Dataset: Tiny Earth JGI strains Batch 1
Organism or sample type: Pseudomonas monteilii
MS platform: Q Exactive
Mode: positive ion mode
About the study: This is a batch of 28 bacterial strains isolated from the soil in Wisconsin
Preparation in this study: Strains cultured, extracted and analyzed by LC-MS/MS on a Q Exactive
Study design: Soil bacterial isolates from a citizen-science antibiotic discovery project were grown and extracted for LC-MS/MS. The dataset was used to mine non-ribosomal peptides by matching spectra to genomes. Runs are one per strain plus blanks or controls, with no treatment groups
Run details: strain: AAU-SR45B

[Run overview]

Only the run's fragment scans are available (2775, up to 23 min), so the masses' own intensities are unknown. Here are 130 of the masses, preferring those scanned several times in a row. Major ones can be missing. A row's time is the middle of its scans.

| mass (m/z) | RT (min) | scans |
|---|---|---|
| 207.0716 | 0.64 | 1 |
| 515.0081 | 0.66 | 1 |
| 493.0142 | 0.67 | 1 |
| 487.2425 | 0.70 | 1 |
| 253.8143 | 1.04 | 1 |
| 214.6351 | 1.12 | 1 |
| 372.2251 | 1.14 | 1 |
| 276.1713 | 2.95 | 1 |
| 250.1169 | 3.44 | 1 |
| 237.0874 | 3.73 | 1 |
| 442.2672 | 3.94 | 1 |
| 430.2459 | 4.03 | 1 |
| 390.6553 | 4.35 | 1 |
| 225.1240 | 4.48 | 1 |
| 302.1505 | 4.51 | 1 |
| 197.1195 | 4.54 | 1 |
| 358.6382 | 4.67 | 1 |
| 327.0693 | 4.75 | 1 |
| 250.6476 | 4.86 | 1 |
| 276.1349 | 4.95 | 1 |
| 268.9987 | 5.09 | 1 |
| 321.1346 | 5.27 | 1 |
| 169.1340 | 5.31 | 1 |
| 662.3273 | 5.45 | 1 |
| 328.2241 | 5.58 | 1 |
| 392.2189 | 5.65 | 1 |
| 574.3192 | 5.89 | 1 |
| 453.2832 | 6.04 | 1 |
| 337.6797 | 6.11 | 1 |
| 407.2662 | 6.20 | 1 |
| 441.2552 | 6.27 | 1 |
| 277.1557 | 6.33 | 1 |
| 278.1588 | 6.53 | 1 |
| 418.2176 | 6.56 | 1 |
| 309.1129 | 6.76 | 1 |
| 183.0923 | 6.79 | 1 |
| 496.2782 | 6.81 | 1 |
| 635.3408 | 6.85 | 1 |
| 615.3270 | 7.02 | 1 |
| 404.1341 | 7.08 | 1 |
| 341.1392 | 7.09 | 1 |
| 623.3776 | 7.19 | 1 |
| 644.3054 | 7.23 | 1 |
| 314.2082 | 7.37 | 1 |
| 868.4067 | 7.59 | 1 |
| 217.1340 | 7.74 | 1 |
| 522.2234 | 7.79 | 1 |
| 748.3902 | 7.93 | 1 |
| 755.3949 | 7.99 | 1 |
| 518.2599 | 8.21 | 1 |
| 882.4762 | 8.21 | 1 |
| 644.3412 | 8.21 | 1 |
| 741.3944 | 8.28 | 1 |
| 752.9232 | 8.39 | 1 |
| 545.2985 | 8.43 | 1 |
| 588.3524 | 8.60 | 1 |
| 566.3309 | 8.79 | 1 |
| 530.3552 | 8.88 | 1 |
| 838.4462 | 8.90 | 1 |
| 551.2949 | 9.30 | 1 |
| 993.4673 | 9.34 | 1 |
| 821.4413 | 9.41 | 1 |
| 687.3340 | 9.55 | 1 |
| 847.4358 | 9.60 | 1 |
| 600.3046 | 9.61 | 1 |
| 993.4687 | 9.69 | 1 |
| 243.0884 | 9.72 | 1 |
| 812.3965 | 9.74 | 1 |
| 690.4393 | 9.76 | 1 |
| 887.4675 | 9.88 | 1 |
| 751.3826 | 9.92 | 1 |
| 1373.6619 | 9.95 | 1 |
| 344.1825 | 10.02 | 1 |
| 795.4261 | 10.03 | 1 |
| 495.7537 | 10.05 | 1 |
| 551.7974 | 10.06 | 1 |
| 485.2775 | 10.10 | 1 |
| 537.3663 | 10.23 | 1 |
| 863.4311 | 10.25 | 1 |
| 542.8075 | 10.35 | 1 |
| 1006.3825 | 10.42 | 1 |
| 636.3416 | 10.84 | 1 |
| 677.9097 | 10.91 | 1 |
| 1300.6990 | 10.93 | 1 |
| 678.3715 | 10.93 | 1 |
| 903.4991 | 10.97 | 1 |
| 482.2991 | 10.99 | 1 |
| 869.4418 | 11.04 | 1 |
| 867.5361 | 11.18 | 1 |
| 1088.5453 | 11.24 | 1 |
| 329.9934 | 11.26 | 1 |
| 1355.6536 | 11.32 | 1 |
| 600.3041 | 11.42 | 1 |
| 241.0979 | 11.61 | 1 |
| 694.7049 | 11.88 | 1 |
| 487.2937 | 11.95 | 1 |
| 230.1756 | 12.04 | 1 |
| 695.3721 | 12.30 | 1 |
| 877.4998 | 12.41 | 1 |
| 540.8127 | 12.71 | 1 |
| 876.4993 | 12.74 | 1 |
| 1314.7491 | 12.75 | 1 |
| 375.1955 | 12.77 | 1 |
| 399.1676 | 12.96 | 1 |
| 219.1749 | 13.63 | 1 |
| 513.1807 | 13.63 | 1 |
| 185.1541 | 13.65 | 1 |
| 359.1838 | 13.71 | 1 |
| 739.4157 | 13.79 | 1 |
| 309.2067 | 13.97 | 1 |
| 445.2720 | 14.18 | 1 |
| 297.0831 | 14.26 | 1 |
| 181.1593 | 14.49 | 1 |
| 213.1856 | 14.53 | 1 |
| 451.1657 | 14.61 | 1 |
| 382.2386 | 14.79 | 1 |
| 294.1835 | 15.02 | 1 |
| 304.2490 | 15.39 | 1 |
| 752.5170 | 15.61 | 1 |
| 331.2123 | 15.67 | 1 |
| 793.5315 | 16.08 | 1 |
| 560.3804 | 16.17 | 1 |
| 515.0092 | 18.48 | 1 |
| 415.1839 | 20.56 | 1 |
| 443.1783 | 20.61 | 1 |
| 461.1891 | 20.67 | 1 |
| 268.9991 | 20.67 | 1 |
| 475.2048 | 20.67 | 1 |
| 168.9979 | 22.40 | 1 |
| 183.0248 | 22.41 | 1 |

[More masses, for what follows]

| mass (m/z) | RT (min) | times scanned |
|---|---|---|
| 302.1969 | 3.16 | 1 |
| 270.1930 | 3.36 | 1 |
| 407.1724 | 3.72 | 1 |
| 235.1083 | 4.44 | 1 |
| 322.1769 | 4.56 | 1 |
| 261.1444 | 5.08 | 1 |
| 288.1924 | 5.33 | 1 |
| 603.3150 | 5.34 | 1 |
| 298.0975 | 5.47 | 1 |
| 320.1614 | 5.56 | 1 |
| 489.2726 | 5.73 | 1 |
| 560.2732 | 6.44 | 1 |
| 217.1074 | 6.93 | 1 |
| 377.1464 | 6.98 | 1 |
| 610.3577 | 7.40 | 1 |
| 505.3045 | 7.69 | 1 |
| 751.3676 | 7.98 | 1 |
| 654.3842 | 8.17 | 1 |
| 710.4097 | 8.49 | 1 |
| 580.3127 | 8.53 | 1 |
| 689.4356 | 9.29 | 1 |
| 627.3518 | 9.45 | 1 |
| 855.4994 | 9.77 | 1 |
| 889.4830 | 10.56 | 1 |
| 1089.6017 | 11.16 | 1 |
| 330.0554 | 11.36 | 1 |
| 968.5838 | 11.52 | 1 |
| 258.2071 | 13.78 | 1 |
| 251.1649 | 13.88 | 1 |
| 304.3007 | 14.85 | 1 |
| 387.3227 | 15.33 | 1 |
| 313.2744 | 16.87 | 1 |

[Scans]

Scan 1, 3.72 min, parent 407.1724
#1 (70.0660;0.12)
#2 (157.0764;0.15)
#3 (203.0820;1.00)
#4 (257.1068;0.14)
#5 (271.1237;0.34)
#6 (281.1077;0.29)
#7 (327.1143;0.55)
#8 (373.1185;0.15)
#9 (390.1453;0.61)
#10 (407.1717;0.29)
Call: Tentatively NC(Cc1c(-c2[nH]c3ccccc3c2CC(N)C(=O)O)[nH]c2ccccc12)C(=O)O (C22H22N4O4, [M+H]+). Confidence 0.52.
Assigned peaks: 70.0660 C4H8N+; 157.0764 C10H9N2+; 203.0820 C11H11N2O2+; 271.1237 C19H15N2+ (loss of C3H8N2O4); 281.1077 C20H13N2+; 327.1143 C21H15N2O2+; 390.1453 C22H20N3O4+ (loss of NH3); 407.1717 C22H23N4O4+ (precursor)
Candidates for C22H22N4O4 [M+H]+, with the chance of each: NC(Cc1c(-c2[nH]c3ccccc3c2CC(N)C(=O)O)[nH]c2ccccc12)C(=O)O (52%); NC(Cc1cn(C2(CC(N)C(=O)O)C=Nc3ccccc32)c2ccccc12)C(=O)O (4%); not listed (44%)

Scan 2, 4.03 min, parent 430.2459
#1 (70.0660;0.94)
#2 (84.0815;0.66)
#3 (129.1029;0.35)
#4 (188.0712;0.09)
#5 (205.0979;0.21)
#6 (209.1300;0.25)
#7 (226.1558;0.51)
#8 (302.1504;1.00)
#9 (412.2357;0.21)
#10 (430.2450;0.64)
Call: Likely NCCCCC(N)C(=O)N1CCCC1C(=O)NC(Cc1c[nH]c2ccccc12)C(=O)O or a close isomer (C22H31N5O4, [M+H]+). Confidence 0.75. Class: Carboxylic acids and derivatives.
Assigned peaks: 70.0660 C4H8N+; 84.0815 C5H10N+; 129.1029 C6H13N2O+; 188.0712 C11H10NO2+; 205.0979 C11H13N2O2+; 209.1300 C11H17N2O2+; 226.1558 C11H20N3O2+; 302.1504 C16H20N3O3+ (loss of C6H12N2O); 412.2357 C22H30N5O3+ (loss of H2O); 430.2450 C22H32N5O4+ (precursor)

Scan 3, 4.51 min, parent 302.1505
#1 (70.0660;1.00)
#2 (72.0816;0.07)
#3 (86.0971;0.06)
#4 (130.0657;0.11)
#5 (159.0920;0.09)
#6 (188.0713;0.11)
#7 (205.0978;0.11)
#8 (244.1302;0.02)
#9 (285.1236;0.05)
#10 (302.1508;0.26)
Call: Tentatively prolyltryptophan, O=C(O)C(Cc1c[nH]c2ccccc12)NC(=O)C1CCCN1 or a related isomer (C16H19N3O3, [M+H]+). Confidence 0.65. Class: Carboxylic acids and derivatives.
Assigned peaks: 70.0660 C4H8N+; 72.0816 C4H10N+; 86.0971 C5H12N+; 130.0657 C9H8N+ (loss of C7H12N2O3); 159.0920 C10H11N2+ (loss of C6H9NO3); 188.0713 C11H10NO2+ (loss of C5H10N2O); 205.0978 C11H13N2O2+ (loss of C5H7NO); 285.1236 C16H17N2O3+ (loss of NH3); 302.1508 C16H20N3O3+ (precursor)

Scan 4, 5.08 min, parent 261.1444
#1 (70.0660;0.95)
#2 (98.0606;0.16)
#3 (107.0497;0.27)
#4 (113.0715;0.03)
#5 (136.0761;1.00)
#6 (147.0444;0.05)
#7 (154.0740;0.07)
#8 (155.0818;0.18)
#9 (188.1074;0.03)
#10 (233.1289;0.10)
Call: Tentatively gamma-Glutamylleucine, CC(C)CC(NC(=O)CCC(N)C(=O)O)C(=O)O or a related isomer (C11H20N2O5, [M+H]+). Confidence 0.60. Class: Carboxylic acids and derivatives. This scan alone may not settle the call.
Assigned peaks: 70.0660 C4H8N+ (loss of C7H13NO5); 98.0606 C5H8NO+ (loss of C6H13NO4); 107.0497 C7H7O+; 136.0761 C8H10NO+; 147.0444 C9H7O2+; 155.0818 C7H11N2O2+ (loss of C4H10O3)
Candidates for C11H20N2O5 [M+H]+, with the chance of each: gamma-Glutamylleucine, CC(C)CC(NC(=O)CCC(N)C(=O)O)C(=O)O (18%); gamma-Glu-Ile, CCC(C)C(NC(=O)CCC(N)C(=O)O)C(=O)O (4%); not listed (78%)

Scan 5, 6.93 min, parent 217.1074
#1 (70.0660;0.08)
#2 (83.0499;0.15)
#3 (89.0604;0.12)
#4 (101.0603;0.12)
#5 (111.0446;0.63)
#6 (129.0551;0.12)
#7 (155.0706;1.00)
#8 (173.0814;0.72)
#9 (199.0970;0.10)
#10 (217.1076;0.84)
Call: Tentatively Lactone G (AA-DEG), O=C1CCCCC(=O)OCCOCCO1 (C10H16O5, [M+H]+). Confidence 0.62.
Assigned peaks: 83.0499 C5H7O+ (loss of C5H10O4); 89.0604 C4H9O2+ (loss of C6H8O3); 101.0603 C5H9O2+ (loss of C5H8O3); 111.0446 C6H7O2+ (loss of C4H10O3); 129.0551 C6H9O3+ (loss of C4H8O2); 155.0706 C8H11O3+ (loss of C2H6O2); 173.0814 C8H13O4+ (loss of C2H4O); 199.0970 C10H15O4+ (loss of H2O); 217.1076 C10H17O5+ (precursor)
Candidates for C10H16O5 [M+H]+, with the chance of each: Lactone G (AA-DEG), O=C1CCCCC(=O)OCCOCCO1 (62%); not listed (38%)

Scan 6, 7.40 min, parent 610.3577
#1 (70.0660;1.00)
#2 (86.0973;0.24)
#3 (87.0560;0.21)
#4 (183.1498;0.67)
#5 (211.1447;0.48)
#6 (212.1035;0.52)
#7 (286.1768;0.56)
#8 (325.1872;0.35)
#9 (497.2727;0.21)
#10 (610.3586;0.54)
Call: Tentatively CCC(C)C(N)C(=O)N1CCCC1C(=O)NC(CC(N)=O)C(=O)N1CCCC1C(=O)NC(C(=O)NCC(=O)O)C(C)CC or a related isomer (C28H47N7O8, [M+H]+). Confidence 0.52.
Assigned peaks: 70.0660 C4H8N+; 86.0973 C5H12N+; 87.0560 C3H7N2O+; 183.1498 C10H19N2O+; 211.1447 C11H19N2O2+; 212.1035 C9H14N3O3+; 286.1768 C13H24N3O4+; 497.2727 C22H37N6O7+ (loss of C6H11NO); 610.3586 C28H48N7O8+ (precursor)

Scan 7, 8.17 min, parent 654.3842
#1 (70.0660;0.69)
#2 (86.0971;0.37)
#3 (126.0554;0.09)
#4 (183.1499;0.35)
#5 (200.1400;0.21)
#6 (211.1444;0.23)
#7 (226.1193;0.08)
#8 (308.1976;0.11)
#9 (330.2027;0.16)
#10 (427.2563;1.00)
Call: Tentatively CCC(C)C(NC(=O)C(N)CC(N)=O)C(=O)N1CCCC1C(=O)N1CCCC1C(=O)NC(CC(C)C)C(=O)NC(C(=O)O)C(C)O or a related isomer (C30H51N7O9, [M+H]+). Confidence 0.52. Class: Polypeptides.
Assigned peaks: 70.0660 C4H8N+; 86.0971 C5H12N+; 126.0554 C6H8NO2+; 183.1499 C10H19N2O+; 200.1400 C9H18N3O2+; 211.1444 C11H19N2O2+; 226.1193 C10H16N3O3+; 308.1976 C16H26N3O3+; 330.2027 C15H28N3O5+; 427.2563 C20H35N4O6+

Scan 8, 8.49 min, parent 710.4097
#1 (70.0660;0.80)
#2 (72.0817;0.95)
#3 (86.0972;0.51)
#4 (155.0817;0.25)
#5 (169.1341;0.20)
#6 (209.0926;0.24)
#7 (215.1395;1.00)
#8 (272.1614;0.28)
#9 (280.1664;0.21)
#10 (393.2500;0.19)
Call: Likely CC(C)CC(NC(=O)C(NC(=O)C1CCCN1C(=O)C(N)CCC(=O)O)C(C)C)C(=O)NCC(=O)N1CCCC1C(=O)NC(C(=O)O)C(C)C or a close isomer (C33H55N7O10, [M+H]+). Confidence 0.73.
Assigned peaks: 70.0660 C4H8N+; 72.0817 C4H10N+; 86.0972 C5H12N+; 155.0817 C7H11N2O2+; 169.1341 C9H17N2O+; 209.0926 C10H13N2O3+; 215.1395 C10H19N2O3+; 272.1614 C12H22N3O4+; 280.1664 C14H22N3O3+

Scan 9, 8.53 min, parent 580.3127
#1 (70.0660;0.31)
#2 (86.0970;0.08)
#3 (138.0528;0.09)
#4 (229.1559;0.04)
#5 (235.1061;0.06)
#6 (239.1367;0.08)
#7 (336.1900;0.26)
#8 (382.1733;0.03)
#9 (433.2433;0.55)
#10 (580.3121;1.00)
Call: Tentatively CC(C)C(N)C(=O)NC(C(=O)N1CCCC1C(=O)N1CCCC1C(=O)NC(Cc1ccccc1)C(=O)O)C(C)C or a related isomer (C29H43N5O6, [M+Na]+). Confidence 0.51.
Assigned peaks: 70.0660 C4H8N+; 86.0970 C5H12N+; 138.0528 C5H9NNaO2+; 229.1559 C11H21N2O3+; 235.1061 C10H16N2NaO3+; 382.1733 C16H24N5O6+ (loss of C13H19Na); 433.2433 C20H34N4NaO5+ (loss of C9H9NO); 580.3121 C29H43N5NaO6+ (precursor)
Candidates for C29H43N5O6 [M+Na]+, with the chance of each: CC(C)C(N)C(=O)NC(C(=O)N1CCCC1C(=O)N1CCCC1C(=O)NC(Cc1ccccc1)C(=O)O)C(C)C (33%); not listed (67%)

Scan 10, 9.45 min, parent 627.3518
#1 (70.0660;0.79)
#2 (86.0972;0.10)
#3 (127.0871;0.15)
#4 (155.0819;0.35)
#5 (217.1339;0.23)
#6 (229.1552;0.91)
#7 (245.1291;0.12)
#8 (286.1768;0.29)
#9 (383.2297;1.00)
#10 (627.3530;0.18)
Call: Tentatively Isoleucine, L-prolyl-phenylalanyl-prolylglycyl-prolyl-, CCC(C)C(NC(=O)C1CCCN1C(=O)CNC(=O)C1CCCN1C(=O)C(Cc1ccccc1)NC(=O)C1CCCN1)C(=O)O or a related isomer (C32H46N6O7, [M+H]+). Confidence 0.53.
Assigned peaks: 70.0660 C4H8N+; 86.0972 C5H12N+; 127.0871 C6H11N2O+; 155.0819 C7H11N2O2+; 217.1339 C13H17N2O+; 229.1552 C11H21N2O3+; 245.1291 C14H17N2O2+; 286.1768 C13H24N3O4+; 383.2297 C18H31N4O5+; 627.3530 C32H47N6O7+ (precursor)

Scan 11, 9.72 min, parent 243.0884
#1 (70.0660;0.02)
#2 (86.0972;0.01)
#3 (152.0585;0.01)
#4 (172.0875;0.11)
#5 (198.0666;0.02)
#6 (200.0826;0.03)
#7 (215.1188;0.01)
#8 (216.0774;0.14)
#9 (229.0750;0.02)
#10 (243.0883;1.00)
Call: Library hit: lumichrome; C12H10N4O2; [M+H]+; Cc1cc2nc3[nH]c(=O)[nH]c(=O)c3nc2cc1C.
Assigned peaks: 172.0875 C10H10N3+ (loss of C2HNO2); 198.0666 C11H8N3O+ (loss of CH3NO); 200.0826 C11H10N3O+ (loss of HNCO); 216.0774 C11H10N3O2+ (loss of HCN); 243.0883 C12H11N4O2+ (precursor)

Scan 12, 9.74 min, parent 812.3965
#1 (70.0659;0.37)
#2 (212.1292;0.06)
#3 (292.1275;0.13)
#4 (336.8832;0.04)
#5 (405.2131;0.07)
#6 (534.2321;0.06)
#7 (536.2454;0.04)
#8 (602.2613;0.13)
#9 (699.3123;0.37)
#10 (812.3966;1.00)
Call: Tentatively CCC(C)C(NC(=O)C1CCCN1C(=O)CNC(=O)C1CCCN1C(=O)C(Cc1ccccc1)NC(=O)C1CCCN1C(=O)C(N)Cc1ccc(O)cc1)C(=O)O or a related isomer (C41H55N7O9, [M+Na]+). Confidence 0.59.
Assigned peaks: 70.0659 C4H8N+; 212.1292 C11H18NO3+; 292.1275 C12H19N3NaO4+; 534.2321 C23H32N7O8+; 699.3123 C35H44N6NaO8+ (loss of C6H11NO); 812.3966 C41H55N7NaO9+ (precursor)

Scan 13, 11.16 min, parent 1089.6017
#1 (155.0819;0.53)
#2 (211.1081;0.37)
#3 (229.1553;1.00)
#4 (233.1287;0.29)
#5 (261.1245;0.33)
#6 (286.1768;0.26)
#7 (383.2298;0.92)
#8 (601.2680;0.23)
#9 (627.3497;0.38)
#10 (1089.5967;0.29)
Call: Tentatively CCC(C)C(NC(=O)C1CCCN1C(=O)CNC(=O)C1CCCN1C(=O)C(Cc1ccccc1)NC(=O)C1CCCN1C(=O)C(Cc1ccc(O)cc1)NC(=O)C(NC(=O)C(CC(C)C)NC(=O)C(N)CO)C(C)C)C(=O)O or a related isomer (C55H80N10O13, [M+H]+). Confidence 0.50.
Assigned peaks: 155.0819 C7H11N2O2+; 211.1081 C10H15N2O3+; 229.1553 C11H21N2O3+; 233.1287 C13H17N2O2+; 261.1245 C14H17N2O3+; 286.1768 C13H24N3O4+; 1089.5967 C55H81N10O13+ (precursor)

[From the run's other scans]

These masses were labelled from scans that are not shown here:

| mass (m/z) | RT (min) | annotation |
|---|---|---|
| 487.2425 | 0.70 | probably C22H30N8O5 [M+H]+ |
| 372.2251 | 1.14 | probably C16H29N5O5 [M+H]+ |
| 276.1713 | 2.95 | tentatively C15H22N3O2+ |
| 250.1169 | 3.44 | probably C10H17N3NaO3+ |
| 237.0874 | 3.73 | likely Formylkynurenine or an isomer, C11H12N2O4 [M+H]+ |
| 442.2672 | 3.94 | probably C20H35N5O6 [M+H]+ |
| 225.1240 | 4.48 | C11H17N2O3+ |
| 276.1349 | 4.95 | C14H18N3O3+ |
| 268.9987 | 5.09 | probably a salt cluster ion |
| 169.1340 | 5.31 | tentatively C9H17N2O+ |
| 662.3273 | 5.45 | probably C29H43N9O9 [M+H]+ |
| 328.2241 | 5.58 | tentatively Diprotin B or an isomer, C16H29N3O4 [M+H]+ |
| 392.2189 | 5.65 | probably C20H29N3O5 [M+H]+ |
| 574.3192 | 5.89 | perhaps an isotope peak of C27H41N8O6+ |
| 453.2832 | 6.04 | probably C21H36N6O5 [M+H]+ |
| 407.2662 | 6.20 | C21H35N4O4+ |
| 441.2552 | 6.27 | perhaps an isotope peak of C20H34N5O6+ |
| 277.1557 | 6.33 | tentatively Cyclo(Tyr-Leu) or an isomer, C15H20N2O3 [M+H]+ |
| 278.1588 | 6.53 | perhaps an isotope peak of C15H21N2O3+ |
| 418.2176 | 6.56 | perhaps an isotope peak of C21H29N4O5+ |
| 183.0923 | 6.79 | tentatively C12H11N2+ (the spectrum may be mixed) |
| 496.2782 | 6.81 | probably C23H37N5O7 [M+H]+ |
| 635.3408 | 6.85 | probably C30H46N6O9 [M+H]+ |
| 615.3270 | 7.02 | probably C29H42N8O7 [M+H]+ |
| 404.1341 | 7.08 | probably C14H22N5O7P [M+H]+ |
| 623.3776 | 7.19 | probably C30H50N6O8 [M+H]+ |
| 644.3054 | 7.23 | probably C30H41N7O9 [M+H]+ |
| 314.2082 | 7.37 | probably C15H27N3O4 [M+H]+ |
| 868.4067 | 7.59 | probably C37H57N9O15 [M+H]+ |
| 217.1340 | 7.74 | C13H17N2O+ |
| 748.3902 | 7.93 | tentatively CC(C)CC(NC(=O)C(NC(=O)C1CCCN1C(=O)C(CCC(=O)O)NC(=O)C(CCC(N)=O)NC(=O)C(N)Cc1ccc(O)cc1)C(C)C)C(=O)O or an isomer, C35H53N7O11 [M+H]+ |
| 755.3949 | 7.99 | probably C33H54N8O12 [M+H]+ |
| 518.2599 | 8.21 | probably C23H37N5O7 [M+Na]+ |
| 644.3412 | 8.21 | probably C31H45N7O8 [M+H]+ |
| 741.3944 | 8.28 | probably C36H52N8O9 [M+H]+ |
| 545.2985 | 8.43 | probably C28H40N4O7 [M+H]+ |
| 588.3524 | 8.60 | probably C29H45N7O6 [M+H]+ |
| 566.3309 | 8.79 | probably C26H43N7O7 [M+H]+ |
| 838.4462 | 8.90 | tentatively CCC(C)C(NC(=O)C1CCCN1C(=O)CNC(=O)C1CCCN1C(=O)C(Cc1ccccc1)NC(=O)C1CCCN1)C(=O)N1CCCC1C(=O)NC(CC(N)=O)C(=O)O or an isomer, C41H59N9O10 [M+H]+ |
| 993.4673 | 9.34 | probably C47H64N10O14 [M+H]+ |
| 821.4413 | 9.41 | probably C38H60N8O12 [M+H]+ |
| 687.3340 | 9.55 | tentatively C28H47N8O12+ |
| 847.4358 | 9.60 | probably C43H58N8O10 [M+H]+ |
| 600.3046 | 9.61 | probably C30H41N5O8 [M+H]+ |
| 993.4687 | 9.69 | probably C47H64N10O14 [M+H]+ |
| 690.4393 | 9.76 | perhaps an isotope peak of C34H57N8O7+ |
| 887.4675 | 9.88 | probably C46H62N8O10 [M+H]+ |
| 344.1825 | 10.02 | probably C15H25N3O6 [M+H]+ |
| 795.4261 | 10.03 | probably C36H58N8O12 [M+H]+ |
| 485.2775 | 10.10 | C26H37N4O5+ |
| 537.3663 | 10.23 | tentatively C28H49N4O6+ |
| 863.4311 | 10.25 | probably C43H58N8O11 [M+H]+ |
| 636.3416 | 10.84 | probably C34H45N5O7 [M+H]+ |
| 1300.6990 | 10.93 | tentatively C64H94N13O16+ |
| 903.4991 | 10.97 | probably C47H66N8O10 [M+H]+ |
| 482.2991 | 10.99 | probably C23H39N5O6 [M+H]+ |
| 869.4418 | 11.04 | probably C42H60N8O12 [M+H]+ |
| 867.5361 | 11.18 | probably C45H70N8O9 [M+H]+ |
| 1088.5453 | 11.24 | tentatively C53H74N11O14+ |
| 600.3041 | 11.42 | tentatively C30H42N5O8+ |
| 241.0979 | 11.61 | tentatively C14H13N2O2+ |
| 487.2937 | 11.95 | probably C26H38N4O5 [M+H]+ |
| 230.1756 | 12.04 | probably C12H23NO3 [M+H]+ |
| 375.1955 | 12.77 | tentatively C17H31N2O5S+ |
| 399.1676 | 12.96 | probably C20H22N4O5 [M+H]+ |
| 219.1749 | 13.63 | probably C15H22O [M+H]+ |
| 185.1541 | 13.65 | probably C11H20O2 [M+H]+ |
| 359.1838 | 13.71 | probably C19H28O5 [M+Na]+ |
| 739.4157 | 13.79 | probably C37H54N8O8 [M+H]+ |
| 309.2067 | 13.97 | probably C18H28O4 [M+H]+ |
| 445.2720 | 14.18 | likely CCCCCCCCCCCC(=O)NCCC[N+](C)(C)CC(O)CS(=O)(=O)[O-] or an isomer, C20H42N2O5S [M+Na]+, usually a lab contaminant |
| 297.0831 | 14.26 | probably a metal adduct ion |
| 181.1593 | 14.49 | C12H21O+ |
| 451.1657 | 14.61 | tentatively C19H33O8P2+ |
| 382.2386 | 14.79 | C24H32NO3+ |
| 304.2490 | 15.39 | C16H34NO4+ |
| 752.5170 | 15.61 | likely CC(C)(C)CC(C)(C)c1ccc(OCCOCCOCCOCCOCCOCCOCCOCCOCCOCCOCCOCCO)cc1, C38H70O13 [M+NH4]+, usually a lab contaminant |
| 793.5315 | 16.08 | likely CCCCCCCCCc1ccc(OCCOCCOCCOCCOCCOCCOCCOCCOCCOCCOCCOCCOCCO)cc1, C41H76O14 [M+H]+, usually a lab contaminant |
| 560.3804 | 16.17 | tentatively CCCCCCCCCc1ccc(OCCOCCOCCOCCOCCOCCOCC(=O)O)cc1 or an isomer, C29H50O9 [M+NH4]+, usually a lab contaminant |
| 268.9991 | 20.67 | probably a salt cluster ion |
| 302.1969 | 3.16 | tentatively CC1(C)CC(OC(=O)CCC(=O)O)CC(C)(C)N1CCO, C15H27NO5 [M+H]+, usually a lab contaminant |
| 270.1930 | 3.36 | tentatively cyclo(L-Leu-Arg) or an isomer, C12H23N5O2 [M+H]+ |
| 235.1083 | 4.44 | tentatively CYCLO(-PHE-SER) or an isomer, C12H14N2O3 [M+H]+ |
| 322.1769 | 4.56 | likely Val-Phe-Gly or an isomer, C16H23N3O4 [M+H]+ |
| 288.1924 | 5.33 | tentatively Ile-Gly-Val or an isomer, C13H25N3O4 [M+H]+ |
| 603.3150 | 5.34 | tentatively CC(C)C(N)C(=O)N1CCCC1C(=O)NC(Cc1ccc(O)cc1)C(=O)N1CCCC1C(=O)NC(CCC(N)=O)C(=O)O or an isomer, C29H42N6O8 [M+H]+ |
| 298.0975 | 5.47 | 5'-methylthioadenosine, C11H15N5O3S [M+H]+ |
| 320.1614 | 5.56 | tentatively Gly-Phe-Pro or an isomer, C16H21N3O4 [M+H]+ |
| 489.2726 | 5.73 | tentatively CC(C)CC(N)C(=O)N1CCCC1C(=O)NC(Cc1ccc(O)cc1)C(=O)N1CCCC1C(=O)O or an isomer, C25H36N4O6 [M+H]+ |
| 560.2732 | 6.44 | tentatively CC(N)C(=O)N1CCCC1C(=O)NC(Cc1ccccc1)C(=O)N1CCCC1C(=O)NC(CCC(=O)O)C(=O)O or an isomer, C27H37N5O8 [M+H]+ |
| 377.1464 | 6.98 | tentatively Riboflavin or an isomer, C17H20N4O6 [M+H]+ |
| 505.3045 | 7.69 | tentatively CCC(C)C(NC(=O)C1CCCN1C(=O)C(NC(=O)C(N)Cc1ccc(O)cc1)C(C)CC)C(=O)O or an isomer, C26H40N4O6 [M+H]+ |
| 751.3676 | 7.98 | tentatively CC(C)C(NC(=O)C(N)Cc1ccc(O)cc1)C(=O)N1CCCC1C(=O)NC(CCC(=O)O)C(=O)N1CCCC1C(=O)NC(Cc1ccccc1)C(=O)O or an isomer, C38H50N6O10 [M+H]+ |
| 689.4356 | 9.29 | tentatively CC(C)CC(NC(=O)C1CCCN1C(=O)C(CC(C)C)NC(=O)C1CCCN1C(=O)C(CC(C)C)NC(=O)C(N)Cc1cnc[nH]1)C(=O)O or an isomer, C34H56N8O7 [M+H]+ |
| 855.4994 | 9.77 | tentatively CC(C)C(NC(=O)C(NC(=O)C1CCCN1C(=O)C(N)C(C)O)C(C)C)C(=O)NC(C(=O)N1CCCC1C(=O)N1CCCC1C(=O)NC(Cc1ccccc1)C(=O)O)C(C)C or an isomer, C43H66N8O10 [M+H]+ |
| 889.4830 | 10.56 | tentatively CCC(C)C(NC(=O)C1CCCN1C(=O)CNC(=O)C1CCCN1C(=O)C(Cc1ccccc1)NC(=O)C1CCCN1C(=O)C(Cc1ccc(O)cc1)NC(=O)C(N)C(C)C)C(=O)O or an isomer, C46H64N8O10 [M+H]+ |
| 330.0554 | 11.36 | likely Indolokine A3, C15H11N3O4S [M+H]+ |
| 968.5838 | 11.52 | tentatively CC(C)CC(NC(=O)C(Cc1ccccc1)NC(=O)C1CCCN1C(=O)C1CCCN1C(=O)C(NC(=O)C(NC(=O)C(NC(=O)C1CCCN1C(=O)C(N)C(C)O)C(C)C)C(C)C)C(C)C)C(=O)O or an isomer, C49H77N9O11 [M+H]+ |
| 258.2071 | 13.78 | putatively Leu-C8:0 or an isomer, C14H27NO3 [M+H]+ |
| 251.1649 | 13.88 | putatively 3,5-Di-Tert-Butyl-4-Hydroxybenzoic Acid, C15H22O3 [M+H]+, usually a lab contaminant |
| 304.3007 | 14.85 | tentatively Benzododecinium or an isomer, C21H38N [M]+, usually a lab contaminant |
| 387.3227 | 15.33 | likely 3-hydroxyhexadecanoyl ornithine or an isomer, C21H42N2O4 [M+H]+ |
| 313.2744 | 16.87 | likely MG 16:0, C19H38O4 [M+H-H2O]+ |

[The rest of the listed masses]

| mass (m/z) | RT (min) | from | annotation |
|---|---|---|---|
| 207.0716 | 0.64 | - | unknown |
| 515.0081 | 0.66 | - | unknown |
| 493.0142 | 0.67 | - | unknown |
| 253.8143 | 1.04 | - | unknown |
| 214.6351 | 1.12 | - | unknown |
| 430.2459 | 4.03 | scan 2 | likely NCCCCC(N)C(=O)N1CCCC1C(=O)NC(Cc1c[nH]c2ccccc12)C(=O)O or an isomer, C22H31N5O4 [M+H]+ |
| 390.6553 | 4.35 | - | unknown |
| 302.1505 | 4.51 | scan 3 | tentatively prolyltryptophan or an isomer, C16H19N3O3 [M+H]+ |
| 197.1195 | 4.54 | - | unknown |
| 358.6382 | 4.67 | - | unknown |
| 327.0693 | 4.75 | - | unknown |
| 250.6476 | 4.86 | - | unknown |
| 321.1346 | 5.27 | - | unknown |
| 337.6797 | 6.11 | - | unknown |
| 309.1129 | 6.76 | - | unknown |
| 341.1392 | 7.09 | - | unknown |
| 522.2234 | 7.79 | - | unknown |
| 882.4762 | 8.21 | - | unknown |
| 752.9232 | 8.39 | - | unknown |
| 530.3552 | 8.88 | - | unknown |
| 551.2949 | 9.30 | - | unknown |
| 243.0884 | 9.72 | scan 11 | putatively lumichrome, C12H10N4O2 [M+H]+ |
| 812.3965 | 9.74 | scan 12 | tentatively CCC(C)C(NC(=O)C1CCCN1C(=O)CNC(=O)C1CCCN1C(=O)C(Cc1ccccc1)NC(=O)C1CCCN1C(=O)C(N)Cc1ccc(O)cc1)C(=O)O or an isomer, C41H55N7O9 [M+Na]+ |
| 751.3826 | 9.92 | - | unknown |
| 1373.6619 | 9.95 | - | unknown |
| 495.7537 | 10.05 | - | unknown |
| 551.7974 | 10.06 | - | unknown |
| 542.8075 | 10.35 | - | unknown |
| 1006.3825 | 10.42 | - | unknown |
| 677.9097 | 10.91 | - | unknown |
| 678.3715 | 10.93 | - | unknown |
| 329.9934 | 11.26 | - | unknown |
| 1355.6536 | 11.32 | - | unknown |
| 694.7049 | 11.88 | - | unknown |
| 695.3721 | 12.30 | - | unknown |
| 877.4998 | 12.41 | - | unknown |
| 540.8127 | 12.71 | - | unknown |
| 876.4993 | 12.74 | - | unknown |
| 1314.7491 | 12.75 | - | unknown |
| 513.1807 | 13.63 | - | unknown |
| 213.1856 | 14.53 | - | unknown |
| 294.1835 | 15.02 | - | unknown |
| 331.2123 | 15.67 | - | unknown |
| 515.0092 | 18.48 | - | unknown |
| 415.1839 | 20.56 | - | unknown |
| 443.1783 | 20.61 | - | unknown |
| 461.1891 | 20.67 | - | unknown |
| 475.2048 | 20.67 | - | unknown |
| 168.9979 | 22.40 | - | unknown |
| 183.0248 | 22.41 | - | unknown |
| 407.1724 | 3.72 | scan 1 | tentatively NC(Cc1c(-c2[nH]c3ccccc3c2CC(N)C(=O)O)[nH]c2ccccc12)C(=O)O, C22H22N4O4 [M+H]+ |
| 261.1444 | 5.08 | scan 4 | tentatively gamma-Glutamylleucine or an isomer, C11H20N2O5 [M+H]+ |
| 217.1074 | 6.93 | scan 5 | tentatively Lactone G (AA-DEG), C10H16O5 [M+H]+, usually a lab contaminant |
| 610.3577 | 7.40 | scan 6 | tentatively CCC(C)C(N)C(=O)N1CCCC1C(=O)NC(CC(N)=O)C(=O)N1CCCC1C(=O)NC(C(=O)NCC(=O)O)C(C)CC or an isomer, C28H47N7O8 [M+H]+ |
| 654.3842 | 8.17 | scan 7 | tentatively CCC(C)C(NC(=O)C(N)CC(N)=O)C(=O)N1CCCC1C(=O)N1CCCC1C(=O)NC(CC(C)C)C(=O)NC(C(=O)O)C(C)O or an isomer, C30H51N7O9 [M+H]+ |
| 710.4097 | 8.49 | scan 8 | likely CC(C)CC(NC(=O)C(NC(=O)C1CCCN1C(=O)C(N)CCC(=O)O)C(C)C)C(=O)NCC(=O)N1CCCC1C(=O)NC(C(=O)O)C(C)C or an isomer, C33H55N7O10 [M+H]+ |
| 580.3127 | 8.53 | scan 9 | tentatively CC(C)C(N)C(=O)NC(C(=O)N1CCCC1C(=O)N1CCCC1C(=O)NC(Cc1ccccc1)C(=O)O)C(C)C or an isomer, C29H43N5O6 [M+Na]+ |
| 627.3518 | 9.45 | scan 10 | tentatively Isoleucine, L-prolyl-phenylalanyl-prolylglycyl-prolyl- or an isomer, C32H46N6O7 [M+H]+ |
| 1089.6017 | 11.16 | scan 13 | tentatively CCC(C)C(NC(=O)C1CCCN1C(=O)CNC(=O)C1CCCN1C(=O)C(Cc1ccccc1)NC(=O)C1CCCN1C(=O)C(Cc1ccc(O)cc1)NC(=O)C(NC(=O)C(CC(C)C)NC(=O)C(N)CO)C(C)C)C(=O)O or an isomer, C55H80N10O13 [M+H]+ |

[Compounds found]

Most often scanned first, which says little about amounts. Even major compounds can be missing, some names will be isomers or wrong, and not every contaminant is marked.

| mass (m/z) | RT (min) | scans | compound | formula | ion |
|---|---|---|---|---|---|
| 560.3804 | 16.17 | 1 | tentatively CCCCCCCCCc1ccc(OCCOCCOCCOCCOCCOCCOCC(=O)O)cc1 or an isomer, usually a lab contaminant | C29H50O9 | [M+NH4]+ |
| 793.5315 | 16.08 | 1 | likely CCCCCCCCCc1ccc(OCCOCCOCCOCCOCCOCCOCCOCCOCCOCCOCCOCCOCCO)cc1, usually a lab contaminant | C41H76O14 | [M+H]+ |
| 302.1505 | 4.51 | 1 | tentatively prolyltryptophan or an isomer | C16H19N3O3 | [M+H]+ |
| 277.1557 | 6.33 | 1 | tentatively Cyclo(Tyr-Leu) or an isomer | C15H20N2O3 | [M+H]+ |
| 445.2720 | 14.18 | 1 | likely CCCCCCCCCCCC(=O)NCCC[N+](C)(C)CC(O)CS(=O)(=O)[O-] or an isomer, usually a lab contaminant | C20H42N2O5S | [M+Na]+ |
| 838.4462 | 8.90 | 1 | tentatively CCC(C)C(NC(=O)C1CCCN1C(=O)CNC(=O)C1CCCN1C(=O)C(Cc1ccccc1)NC(=O)C1CCCN1)C(=O)N1CCCC1C(=O)NC(CC(N)=O)C(=O)O or an isomer | C41H59N9O10 | [M+H]+ |
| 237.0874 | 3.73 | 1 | likely Formylkynurenine or an isomer | C11H12N2O4 | [M+H]+ |
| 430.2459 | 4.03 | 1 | likely NCCCCC(N)C(=O)N1CCCC1C(=O)NC(Cc1c[nH]c2ccccc12)C(=O)O or an isomer | C22H31N5O4 | [M+H]+ |
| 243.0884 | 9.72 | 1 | putatively lumichrome | C12H10N4O2 | [M+H]+ |
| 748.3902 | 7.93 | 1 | tentatively CC(C)CC(NC(=O)C(NC(=O)C1CCCN1C(=O)C(CCC(=O)O)NC(=O)C(CCC(N)=O)NC(=O)C(N)Cc1ccc(O)cc1)C(C)C)C(=O)O or an isomer | C35H53N7O11 | [M+H]+ |
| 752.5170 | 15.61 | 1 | likely CC(C)(C)CC(C)(C)c1ccc(OCCOCCOCCOCCOCCOCCOCCOCCOCCOCCOCCOCCO)cc1, usually a lab contaminant | C38H70O13 | [M+NH4]+ |
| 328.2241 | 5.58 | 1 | tentatively Diprotin B or an isomer | C16H29N3O4 | [M+H]+ |
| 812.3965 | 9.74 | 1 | tentatively CCC(C)C(NC(=O)C1CCCN1C(=O)CNC(=O)C1CCCN1C(=O)C(Cc1ccccc1)NC(=O)C1CCCN1C(=O)C(N)Cc1ccc(O)cc1)C(=O)O or an isomer | C41H55N7O9 | [M+Na]+ |
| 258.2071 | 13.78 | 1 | putatively Leu-C8:0 or an isomer | C14H27NO3 | [M+H]+ |
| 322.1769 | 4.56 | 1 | likely Val-Phe-Gly or an isomer | C16H23N3O4 | [M+H]+ |
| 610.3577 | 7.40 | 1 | tentatively CCC(C)C(N)C(=O)N1CCCC1C(=O)NC(CC(N)=O)C(=O)N1CCCC1C(=O)NC(C(=O)NCC(=O)O)C(C)CC or an isomer | C28H47N7O8 | [M+H]+ |
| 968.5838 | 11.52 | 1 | tentatively CC(C)CC(NC(=O)C(Cc1ccccc1)NC(=O)C1CCCN1C(=O)C1CCCN1C(=O)C(NC(=O)C(NC(=O)C(NC(=O)C1CCCN1C(=O)C(N)C(C)O)C(C)C)C(C)C)C(C)C)C(=O)O or an isomer | C49H77N9O11 | [M+H]+ |
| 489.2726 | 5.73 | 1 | tentatively CC(C)CC(N)C(=O)N1CCCC1C(=O)NC(Cc1ccc(O)cc1)C(=O)N1CCCC1C(=O)O or an isomer | C25H36N4O6 | [M+H]+ |
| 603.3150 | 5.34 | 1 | tentatively CC(C)C(N)C(=O)N1CCCC1C(=O)NC(Cc1ccc(O)cc1)C(=O)N1CCCC1C(=O)NC(CCC(N)=O)C(=O)O or an isomer | C29H42N6O8 | [M+H]+ |
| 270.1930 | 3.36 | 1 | tentatively cyclo(L-Leu-Arg) or an isomer | C12H23N5O2 | [M+H]+ |
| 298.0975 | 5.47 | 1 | 5'-methylthioadenosine | C11H15N5O3S | [M+H]+ |
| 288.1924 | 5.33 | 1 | tentatively Ile-Gly-Val or an isomer | C13H25N3O4 | [M+H]+ |
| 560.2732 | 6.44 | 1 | tentatively CC(N)C(=O)N1CCCC1C(=O)NC(Cc1ccccc1)C(=O)N1CCCC1C(=O)NC(CCC(=O)O)C(=O)O or an isomer | C27H37N5O8 | [M+H]+ |
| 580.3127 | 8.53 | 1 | tentatively CC(C)C(N)C(=O)NC(C(=O)N1CCCC1C(=O)N1CCCC1C(=O)NC(Cc1ccccc1)C(=O)O)C(C)C or an isomer | C29H43N5O6 | [M+Na]+ |
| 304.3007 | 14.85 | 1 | tentatively Benzododecinium or an isomer, usually a lab contaminant | C21H38N | [M]+ |
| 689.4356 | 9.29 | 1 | tentatively CC(C)CC(NC(=O)C1CCCN1C(=O)C(CC(C)C)NC(=O)C1CCCN1C(=O)C(CC(C)C)NC(=O)C(N)Cc1cnc[nH]1)C(=O)O or an isomer | C34H56N8O7 | [M+H]+ |
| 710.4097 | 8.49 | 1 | likely CC(C)CC(NC(=O)C(NC(=O)C1CCCN1C(=O)C(N)CCC(=O)O)C(C)C)C(=O)NCC(=O)N1CCCC1C(=O)NC(C(=O)O)C(C)C or an isomer | C33H55N7O10 | [M+H]+ |
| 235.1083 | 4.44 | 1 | tentatively CYCLO(-PHE-SER) or an isomer | C12H14N2O3 | [M+H]+ |
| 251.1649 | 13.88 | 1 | putatively 3,5-Di-Tert-Butyl-4-Hydroxybenzoic Acid, usually a lab contaminant | C15H22O3 | [M+H]+ |
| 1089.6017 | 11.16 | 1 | tentatively CCC(C)C(NC(=O)C1CCCN1C(=O)CNC(=O)C1CCCN1C(=O)C(Cc1ccccc1)NC(=O)C1CCCN1C(=O)C(Cc1ccc(O)cc1)NC(=O)C(NC(=O)C(CC(C)C)NC(=O)C(N)CO)C(C)C)C(=O)O or an isomer | C55H80N10O13 | [M+H]+ |
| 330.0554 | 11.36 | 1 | likely Indolokine A3 | C15H11N3O4S | [M+H]+ |
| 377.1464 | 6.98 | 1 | tentatively Riboflavin or an isomer | C17H20N4O6 | [M+H]+ |
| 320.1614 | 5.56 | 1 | tentatively Gly-Phe-Pro or an isomer | C16H21N3O4 | [M+H]+ |
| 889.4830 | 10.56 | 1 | tentatively CCC(C)C(NC(=O)C1CCCN1C(=O)CNC(=O)C1CCCN1C(=O)C(Cc1ccccc1)NC(=O)C1CCCN1C(=O)C(Cc1ccc(O)cc1)NC(=O)C(N)C(C)C)C(=O)O or an isomer | C46H64N8O10 | [M+H]+ |
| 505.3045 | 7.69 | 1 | tentatively CCC(C)C(NC(=O)C1CCCN1C(=O)C(NC(=O)C(N)Cc1ccc(O)cc1)C(C)CC)C(=O)O or an isomer | C26H40N4O6 | [M+H]+ |
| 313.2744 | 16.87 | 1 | likely MG 16:0 | C19H38O4 | [M+H-H2O]+ |
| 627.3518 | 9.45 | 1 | tentatively Isoleucine, L-prolyl-phenylalanyl-prolylglycyl-prolyl- or an isomer | C32H46N6O7 | [M+H]+ |
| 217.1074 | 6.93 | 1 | tentatively Lactone G (AA-DEG), usually a lab contaminant | C10H16O5 | [M+H]+ |
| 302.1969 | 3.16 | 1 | tentatively CC1(C)CC(OC(=O)CCC(=O)O)CC(C)(C)N1CCO, usually a lab contaminant | C15H27NO5 | [M+H]+ |
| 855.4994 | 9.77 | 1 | tentatively CC(C)C(NC(=O)C(NC(=O)C1CCCN1C(=O)C(N)C(C)O)C(C)C)C(=O)NC(C(=O)N1CCCC1C(=O)N1CCCC1C(=O)NC(Cc1ccccc1)C(=O)O)C(C)C or an isomer | C43H66N8O10 | [M+H]+ |
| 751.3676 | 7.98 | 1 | tentatively CC(C)C(NC(=O)C(N)Cc1ccc(O)cc1)C(=O)N1CCCC1C(=O)NC(CCC(=O)O)C(=O)N1CCCC1C(=O)NC(Cc1ccccc1)C(=O)O or an isomer | C38H50N6O10 | [M+H]+ |
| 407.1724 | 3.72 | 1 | tentatively NC(Cc1c(-c2[nH]c3ccccc3c2CC(N)C(=O)O)[nH]c2ccccc12)C(=O)O | C22H22N4O4 | [M+H]+ |
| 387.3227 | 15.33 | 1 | likely 3-hydroxyhexadecanoyl ornithine or an isomer | C21H42N2O4 | [M+H]+ |
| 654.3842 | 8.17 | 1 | tentatively CCC(C)C(NC(=O)C(N)CC(N)=O)C(=O)N1CCCC1C(=O)N1CCCC1C(=O)NC(CC(C)C)C(=O)NC(C(=O)O)C(C)O or an isomer | C30H51N7O9 | [M+H]+ |
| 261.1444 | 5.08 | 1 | tentatively gamma-Glutamylleucine or an isomer | C11H20N2O5 | [M+H]+ |